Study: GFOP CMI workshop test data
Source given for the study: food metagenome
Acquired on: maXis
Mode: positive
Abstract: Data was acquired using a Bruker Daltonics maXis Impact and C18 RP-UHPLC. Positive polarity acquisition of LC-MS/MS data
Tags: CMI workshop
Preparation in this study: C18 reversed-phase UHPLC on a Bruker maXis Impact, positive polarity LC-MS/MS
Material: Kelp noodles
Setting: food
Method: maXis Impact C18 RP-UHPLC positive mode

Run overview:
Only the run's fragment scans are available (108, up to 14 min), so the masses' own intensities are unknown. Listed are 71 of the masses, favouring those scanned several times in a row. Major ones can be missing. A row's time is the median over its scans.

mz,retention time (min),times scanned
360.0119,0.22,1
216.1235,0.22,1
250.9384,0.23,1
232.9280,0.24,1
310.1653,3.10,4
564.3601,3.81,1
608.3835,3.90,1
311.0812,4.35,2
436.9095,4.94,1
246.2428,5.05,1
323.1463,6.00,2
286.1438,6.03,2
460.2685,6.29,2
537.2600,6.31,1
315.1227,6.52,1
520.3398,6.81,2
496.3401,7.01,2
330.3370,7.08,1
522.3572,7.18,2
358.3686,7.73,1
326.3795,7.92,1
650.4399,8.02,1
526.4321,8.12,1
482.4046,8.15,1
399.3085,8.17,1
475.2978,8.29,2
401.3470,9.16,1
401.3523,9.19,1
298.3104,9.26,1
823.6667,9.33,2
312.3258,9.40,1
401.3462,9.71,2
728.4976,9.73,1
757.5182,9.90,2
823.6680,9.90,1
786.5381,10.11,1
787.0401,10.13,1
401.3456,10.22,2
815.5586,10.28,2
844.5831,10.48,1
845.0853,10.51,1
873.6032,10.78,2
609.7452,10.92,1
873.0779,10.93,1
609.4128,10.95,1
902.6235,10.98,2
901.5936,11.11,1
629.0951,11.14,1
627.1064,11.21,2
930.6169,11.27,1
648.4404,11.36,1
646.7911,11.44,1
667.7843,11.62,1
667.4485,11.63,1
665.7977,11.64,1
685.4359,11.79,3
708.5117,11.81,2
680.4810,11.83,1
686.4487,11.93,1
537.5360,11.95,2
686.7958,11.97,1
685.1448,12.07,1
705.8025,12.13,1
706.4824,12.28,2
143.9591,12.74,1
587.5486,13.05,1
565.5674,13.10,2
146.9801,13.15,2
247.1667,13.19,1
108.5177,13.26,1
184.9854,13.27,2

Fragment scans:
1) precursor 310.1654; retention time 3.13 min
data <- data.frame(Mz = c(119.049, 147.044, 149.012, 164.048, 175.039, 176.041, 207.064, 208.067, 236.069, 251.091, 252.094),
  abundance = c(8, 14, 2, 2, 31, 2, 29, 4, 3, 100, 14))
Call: Sinapine, C16H24NO5, [M]+, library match (level 2). SMILES COc1cc(C=CC(=O)OCC[N+](C)(C)C)cc(OC)c1O.
Annotated peaks: 251.091 = C13H15O5+ (piece *CCOC(=O)C=Cc1cc(OC)c(O)c(OC)c1) | 147.044 = C9H7O2+ coumaroyl acylium | 119.049 = C8H7O+

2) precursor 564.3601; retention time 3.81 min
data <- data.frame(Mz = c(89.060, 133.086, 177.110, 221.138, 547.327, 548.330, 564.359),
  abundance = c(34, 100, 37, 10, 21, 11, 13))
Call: dodecaethylene glycol, OCCOCCOCCOCCOCCOCCOCCOCCOCCOCCOCCOCCO; C24H50O13, [M+NH4]+. No standard was run. Confidence 0.94.
Possible structures for C24H50O13 [M+NH4]+ (probability): dodecaethylene glycol, OCCOCCOCCOCCOCCOCCOCCOCCOCCOCCOCCOCCO, p=94% | none of these, p=6%
Annotated peaks: 564.359 = precursor | 548.330 = C23H50NO13+ | 221.138 = C10H21O5+ (piece *CCOCCOCCOCCOCCO) | 133.086 = C6H13O3+ (piece *CCOCCOCCO) | 89.060 = C4H9O2+ (piece *CCOCCO)

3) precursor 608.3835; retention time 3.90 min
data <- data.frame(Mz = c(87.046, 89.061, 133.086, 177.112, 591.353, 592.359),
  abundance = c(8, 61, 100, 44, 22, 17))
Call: Formula C26H54O14, ion [M+NH4]+. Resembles HO-PEG13-OH (OCCOCCOCCOCCOCCOCCOCCOCCOCCOCCOCCOCCOCCO) but not peak for peak; possibly an isomer.
Annotated peaks: 177.112 = C8H17O4+ | 133.086 = C6H13O3+ | 89.061 = C4H9O2+

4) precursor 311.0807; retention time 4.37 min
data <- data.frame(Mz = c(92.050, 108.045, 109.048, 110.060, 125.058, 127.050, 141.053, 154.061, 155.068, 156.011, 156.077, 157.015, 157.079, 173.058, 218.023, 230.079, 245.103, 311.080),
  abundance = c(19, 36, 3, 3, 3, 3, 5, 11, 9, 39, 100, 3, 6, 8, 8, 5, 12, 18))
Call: Likely Sulfadimethoxine, COc1cc(NS(=O)(=O)c2ccc(N)cc2)nc(OC)n1 (C12H14N4O4S, [M+H]+). Confidence 0.79.
Possible structures for C12H14N4O4S [M+H]+ (probability): Sulfadimethoxine, COc1cc(NS(=O)(=O)c2ccc(N)cc2)nc(OC)n1, p=79% | sulphamoprine, COc1cc(OC)nc(NS(=O)(=O)c2ccc(N)cc2)n1, p=9% | Sulfadoxine, COc1ncnc(NS(=O)(=O)c2ccc(N)cc2)c1OC, p=5% | none of these, p=7%
Annotated peaks: 311.080 = precursor | 245.103 = C12H13N4O2+ | 218.023 = C6H8N3O4S+ (piece *S(=O)(=O)Nc1cc(OC)nc(OC)n1) | 156.077 = C6H10N3O2+ (piece *Nc1cc(OC)nc(OC)n1) | 156.011 = C6H6NO2S+ (piece *S(=O)(=O)c1ccc(N)cc1) | 154.061 = C6H8N3O2+ (piece *Nc1cc(OC)nc(OC)n1) | 108.045 = C6H6NO+ | 92.050 = C6H6N+ (piece *c1ccc(N)cc1)

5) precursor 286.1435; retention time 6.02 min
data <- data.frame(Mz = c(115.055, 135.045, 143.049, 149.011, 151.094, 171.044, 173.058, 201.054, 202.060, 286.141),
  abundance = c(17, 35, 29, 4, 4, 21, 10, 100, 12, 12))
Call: Level 2: Piperine | C17H19NO3 | [M+H]+ | O=C(C=CC=Cc1ccc2c(c1)OCO2)N1CCCCC1.
Annotated peaks: 286.141 = precursor | 201.054 = C12H9O3+ (piece *C(=O)C=CC=Cc1ccc2c(c1)OCO2) | 171.044 = C11H7O2+ | 143.049 = C10H7O+ | 135.045 = C8H7O2+ | 115.055 = C9H7+

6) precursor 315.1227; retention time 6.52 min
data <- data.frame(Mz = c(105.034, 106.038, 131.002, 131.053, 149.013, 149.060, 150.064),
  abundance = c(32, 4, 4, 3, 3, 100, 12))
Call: Likely Diethylene glycol dibenzoate, O=C(OCCOCCOC(=O)c1ccccc1)c1ccccc1 or a close isomer (C18H18O5, [M+H]+). Confidence 0.89.
Possible structures for C18H18O5 [M+H]+ (probability): Diethylene glycol dibenzoate, O=C(OCCOCCOC(=O)c1ccccc1)c1ccccc1, p=42% | none of these, p=58%
Annotated peaks: 149.060 = C9H9O2+ | 105.034 = C7H5O+

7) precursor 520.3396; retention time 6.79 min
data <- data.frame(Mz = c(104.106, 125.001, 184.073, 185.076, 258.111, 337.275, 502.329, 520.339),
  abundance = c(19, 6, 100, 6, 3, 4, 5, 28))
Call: lysophosphatidylcholine; LPC 18:2; C26H50NO7P; [M+H]+.
Annotated peaks: 520.339 = precursor | 502.329 = C26H49NO6P+ | 184.073 = C5H15NO4P+ | 125.001 = C2H6O4P+ | 104.106 = C5H14NO+

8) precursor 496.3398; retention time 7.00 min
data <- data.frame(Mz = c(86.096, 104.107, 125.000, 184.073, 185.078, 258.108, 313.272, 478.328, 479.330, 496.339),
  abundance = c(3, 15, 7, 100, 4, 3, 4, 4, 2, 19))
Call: lysophosphatidylcholine; LPC 16:0; C24H50NO7P; [M+H]+.
Annotated peaks: 496.339 = precursor | 478.328 = C24H49NO6P+ | 184.073 = C5H15NO4P+ | 125.000 = C2H6O4P+ | 104.107 = C5H14NO+

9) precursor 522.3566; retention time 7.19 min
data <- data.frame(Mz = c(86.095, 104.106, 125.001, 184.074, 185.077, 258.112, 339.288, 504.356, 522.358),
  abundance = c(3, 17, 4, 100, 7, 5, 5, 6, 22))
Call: Fragments are those of a lysophosphatidylcholine. Mass fits LPC 18:1, C26H52NO7P, as [M+H]+.
Annotated peaks: 522.358 = precursor | 339.288 = C21H39O3+ | 184.074 = C5H15NO4P+ | 104.106 = C5H14NO+

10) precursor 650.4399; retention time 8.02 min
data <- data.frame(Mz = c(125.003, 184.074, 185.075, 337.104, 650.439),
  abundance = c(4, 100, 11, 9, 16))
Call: A weak lead: PC 25:1;O, C33H64NO9P, [M+H]+. Confidence 0.54.
Annotated peaks: 650.439 = precursor | 184.074 = C5H15NO4P+

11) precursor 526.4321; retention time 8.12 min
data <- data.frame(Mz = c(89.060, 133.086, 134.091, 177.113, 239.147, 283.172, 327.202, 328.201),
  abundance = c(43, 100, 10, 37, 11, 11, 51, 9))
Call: Ion C27H60NO8+, likely [M+NH4]+ of C27H56O8; structure open. Confidence 0.97. Likely class: Organooxygen compounds.
Possible structures for C27H56O8 [M+NH4]+ (probability): CCCCCCCCCCCCCOCCOCCOCCOCCOCCOCCOCCO, p=19% | CCCCCCCCCCCC(C)OCCOCCOCCOCCOCCOCCOCCO (in silico), p=10% | none of these, p=71%
Annotated peaks: 327.202 = C14H31O8+

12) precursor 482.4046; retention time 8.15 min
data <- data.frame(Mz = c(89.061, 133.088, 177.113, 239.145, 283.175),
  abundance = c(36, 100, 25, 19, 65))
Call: Ion C25H56NO7+, likely [M+NH4]+ of C25H52O7; structure open. Confidence 0.88.
Possible structures for C25H52O7 [M+NH4]+ (probability): CCCCCCCCCCCCCOCCOCCOCCOCCOCCOCCO, p=24% | CCCCCCCCCCCC(C)OCCOCCOCCOCCOCCOCCO (in silico), p=8% | none of these, p=68%
Annotated peaks: 283.175 = C12H27O7+

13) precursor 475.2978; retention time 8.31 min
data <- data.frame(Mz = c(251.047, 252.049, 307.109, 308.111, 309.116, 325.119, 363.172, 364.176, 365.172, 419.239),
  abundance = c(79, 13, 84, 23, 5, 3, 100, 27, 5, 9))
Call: Ion C28H44O4P+, likely [M+H]+ of C28H43O4P; structure open. Confidence 0.90.
Annotated peaks: 363.172 = C20H28O4P+ | 307.109 = C16H20O4P+ | 251.047 = C12H12O4P+

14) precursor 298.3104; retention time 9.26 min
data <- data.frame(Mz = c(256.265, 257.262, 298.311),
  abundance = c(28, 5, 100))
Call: Ion C19H40NO+, likely [M+H]+ of C19H39NO; structure open. Confidence 0.88.
Annotated peaks: 298.311 = precursor | 256.265 = C16H34NO+

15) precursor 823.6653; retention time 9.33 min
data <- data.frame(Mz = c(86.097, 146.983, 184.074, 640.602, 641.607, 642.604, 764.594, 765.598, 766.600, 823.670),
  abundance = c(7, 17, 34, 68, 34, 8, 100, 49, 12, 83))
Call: Ion C46H93N2NaO6P+, likely [M+Na]+ of C46H93N2O6P; structure open. Confidence 0.96.
Annotated peaks: 823.670 = precursor | 764.594 = C43H84NNaO6P+ | 146.983 = C2H5NaO4P+ | 86.097 = C5H12N+

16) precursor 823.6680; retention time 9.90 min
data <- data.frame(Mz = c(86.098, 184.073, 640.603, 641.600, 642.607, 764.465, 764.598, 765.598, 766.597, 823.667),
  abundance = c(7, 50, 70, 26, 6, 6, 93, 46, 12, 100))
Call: Ion C46H93N2NaO6P+, likely [M+Na]+ of C46H93N2O6P; structure open. Confidence 0.89.
Annotated peaks: 823.667 = precursor | 764.598 = C43H84NNaO6P+

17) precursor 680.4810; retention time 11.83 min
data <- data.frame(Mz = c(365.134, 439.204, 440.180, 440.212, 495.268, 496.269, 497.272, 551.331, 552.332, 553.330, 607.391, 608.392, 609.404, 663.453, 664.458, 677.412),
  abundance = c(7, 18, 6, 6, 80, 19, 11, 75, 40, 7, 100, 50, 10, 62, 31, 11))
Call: Likely Tris(2,4-di-tert-butylphenyl)phosphate, CC(C)(C)c1ccc(OP(=O)(Oc2ccc(C(C)(C)C)cc2C(C)(C)C)Oc2ccc(C(C)(C)C)cc2C(C)(C)C)c(C(C)(C)C)c1 (C42H63O4P, [M+NH4]+). Confidence 0.83.
Possible structures for C42H63O4P [M+NH4]+ (probability): Tris(2,4-di-tert-butylphenyl)phosphate, CC(C)(C)c1ccc(OP(=O)(Oc2ccc(C(C)(C)C)cc2C(C)(C)C)Oc2ccc(C(C)(C)C)cc2C(C)(C)C)c(C(C)(C)C)c1, p=83% | none of these, p=17%
Annotated peaks: 663.453 = C42H64O4P+ | 609.404 = C38H58O4P+ | 607.391 = C38H56O4P+ | 551.331 = C34H48O4P+ | 495.268 = C30H40O4P+ | 439.204 = C26H32O4P+

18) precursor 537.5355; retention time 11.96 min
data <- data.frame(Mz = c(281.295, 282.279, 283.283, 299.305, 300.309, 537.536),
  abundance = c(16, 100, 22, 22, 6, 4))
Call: [M+H]+ of C34H68N2O2; a weak lead is N-[2-(hexadecanoylamino)ethyl]hexadecanamide, CCCCCCCCCCCCCCCC(=O)NCCNC(=O)CCCCCCCCCCCCCCC or something close to it. Confidence 0.68.
Annotated peaks: 537.536 = precursor | 299.305 = C18H39N2O+ | 282.279 = C18H36NO+ | 281.295 = C18H37N2+

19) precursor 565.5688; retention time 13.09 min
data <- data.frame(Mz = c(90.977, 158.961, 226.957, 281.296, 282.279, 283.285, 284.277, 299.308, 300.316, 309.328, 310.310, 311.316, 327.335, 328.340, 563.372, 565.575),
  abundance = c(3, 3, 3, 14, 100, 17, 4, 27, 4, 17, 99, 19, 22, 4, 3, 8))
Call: Likely N-[2-(hexadecanoylamino)ethyl]octadecanamide, CCCCCCCCCCCCCCCCCC(=O)NCCNC(=O)CCCCCCCCCCCCCCC or a close isomer (C36H72N2O2, [M+H]+). Confidence 0.73.
Annotated peaks: 310.310 = C20H40NO+ | 309.328 = C20H41N2+ | 299.308 = C18H39N2O+ | 282.279 = C18H36NO+ | 281.296 = C18H37N2+

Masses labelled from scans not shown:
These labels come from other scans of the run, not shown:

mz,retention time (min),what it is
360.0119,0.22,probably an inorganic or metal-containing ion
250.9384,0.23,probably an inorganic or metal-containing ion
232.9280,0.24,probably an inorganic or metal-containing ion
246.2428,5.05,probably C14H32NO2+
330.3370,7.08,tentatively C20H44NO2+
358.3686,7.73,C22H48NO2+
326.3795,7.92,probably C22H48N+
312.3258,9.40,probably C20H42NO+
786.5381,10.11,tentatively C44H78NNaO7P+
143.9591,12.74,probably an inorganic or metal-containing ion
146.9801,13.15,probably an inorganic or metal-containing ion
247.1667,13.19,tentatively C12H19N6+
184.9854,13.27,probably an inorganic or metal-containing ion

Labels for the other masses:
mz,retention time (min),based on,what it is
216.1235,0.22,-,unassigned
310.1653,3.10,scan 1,"putatively Sinapine, C16H24NO5 [M]+"
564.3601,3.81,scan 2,"dodecaethylene glycol, C24H50O13 [M+NH4]+, usually a lab contaminant"
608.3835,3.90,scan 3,"tentatively HO-PEG13-OH or an isomer, C26H54O14 [M+NH4]+, usually a lab contaminant"
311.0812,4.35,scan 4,"likely Sulfadimethoxine, C12H14N4O4S [M+H]+, often an added standard"
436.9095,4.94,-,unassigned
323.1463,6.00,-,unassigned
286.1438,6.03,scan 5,"putatively Piperine, C17H19NO3 [M+H]+"
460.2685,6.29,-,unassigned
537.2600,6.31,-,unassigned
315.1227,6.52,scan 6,"likely Diethylene glycol dibenzoate or an isomer, C18H18O5 [M+H]+, usually a lab contaminant"
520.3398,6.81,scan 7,"LPC 18:2, C26H50NO7P [M+H]+"
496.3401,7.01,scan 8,"LPC 16:0, C24H50NO7P [M+H]+"
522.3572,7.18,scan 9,"LPC 18:1, C26H52NO7P [M+H]+"
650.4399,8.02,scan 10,"tentatively PC 25:1;O, C33H64NO9P [M+H]+"
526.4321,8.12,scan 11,probably C27H56O8 [M+NH4]+
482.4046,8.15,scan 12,probably C25H52O7 [M+NH4]+
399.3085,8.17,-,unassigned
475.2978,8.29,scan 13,probably C28H43O4P [M+H]+
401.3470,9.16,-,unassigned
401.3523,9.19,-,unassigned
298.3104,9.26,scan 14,probably C19H39NO [M+H]+
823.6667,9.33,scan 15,probably C46H93N2O6P [M+Na]+
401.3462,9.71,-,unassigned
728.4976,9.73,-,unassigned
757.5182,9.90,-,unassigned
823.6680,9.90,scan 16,probably C46H93N2O6P [M+Na]+
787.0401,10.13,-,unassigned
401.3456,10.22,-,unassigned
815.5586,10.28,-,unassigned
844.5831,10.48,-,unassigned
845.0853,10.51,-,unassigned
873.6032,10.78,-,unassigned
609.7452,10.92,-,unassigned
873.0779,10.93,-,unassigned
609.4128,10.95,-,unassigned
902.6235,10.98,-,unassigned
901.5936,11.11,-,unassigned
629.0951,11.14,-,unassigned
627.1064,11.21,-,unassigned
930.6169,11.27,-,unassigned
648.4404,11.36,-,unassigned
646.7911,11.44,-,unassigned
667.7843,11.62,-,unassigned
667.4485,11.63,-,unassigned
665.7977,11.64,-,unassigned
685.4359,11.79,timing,"probably [M+Na]+ of the molecule that gives 680.4810 (likely Tris(2,4-di-tert-butylphenyl)phosphate), usually a lab contaminant"
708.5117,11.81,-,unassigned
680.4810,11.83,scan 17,"likely Tris(2,4-di-tert-butylphenyl)phosphate, C42H63O4P [M+NH4]+, usually a lab contaminant"
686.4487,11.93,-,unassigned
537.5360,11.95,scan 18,"tentatively N-[2-(hexadecanoylamino)ethyl]hexadecanamide or an isomer, C34H68N2O2 [M+H]+, usually a lab contaminant"
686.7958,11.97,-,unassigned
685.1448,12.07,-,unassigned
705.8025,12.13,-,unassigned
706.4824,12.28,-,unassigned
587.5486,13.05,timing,"probably [M+Na]+ of the molecule that gives 565.5674 (likely N-[2-(hexadecanoylamino)ethyl]octadecanamide or an isomer), usually a lab contaminant"
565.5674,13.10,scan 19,"likely N-[2-(hexadecanoylamino)ethyl]octadecanamide or an isomer, C36H72N2O2 [M+H]+, usually a lab contaminant"
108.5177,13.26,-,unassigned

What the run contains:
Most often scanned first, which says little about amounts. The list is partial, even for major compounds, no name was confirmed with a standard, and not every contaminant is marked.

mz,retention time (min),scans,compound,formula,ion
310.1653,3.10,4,putatively Sinapine,C16H24NO5,[M]+
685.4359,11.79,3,"likely Tris(2,4-di-tert-butylphenyl)phosphate, usually a lab contaminant",C42H63O4P,probably [M+Na]+
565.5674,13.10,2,"likely N-[2-(hexadecanoylamino)ethyl]octadecanamide or an isomer, usually a lab contaminant",C36H72N2O2,[M+H]+
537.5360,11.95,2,"tentatively N-[2-(hexadecanoylamino)ethyl]hexadecanamide or an isomer, usually a lab contaminant",C34H68N2O2,[M+H]+
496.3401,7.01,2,LPC 16:0,C24H50NO7P,[M+H]+
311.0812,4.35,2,"likely Sulfadimethoxine, often an added standard",C12H14N4O4S,[M+H]+
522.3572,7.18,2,LPC 18:1,C26H52NO7P,[M+H]+
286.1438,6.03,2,putatively Piperine,C17H19NO3,[M+H]+
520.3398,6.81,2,LPC 18:2,C26H50NO7P,[M+H]+
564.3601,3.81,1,"dodecaethylene glycol, usually a lab contaminant",C24H50O13,[M+NH4]+
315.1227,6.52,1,"likely Diethylene glycol dibenzoate or an isomer, usually a lab contaminant",C18H18O5,[M+H]+
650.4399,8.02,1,tentatively PC 25:1;O,C33H64NO9P,[M+H]+
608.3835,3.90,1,"tentatively HO-PEG13-OH or an isomer, usually a lab contaminant",C26H54O14,[M+NH4]+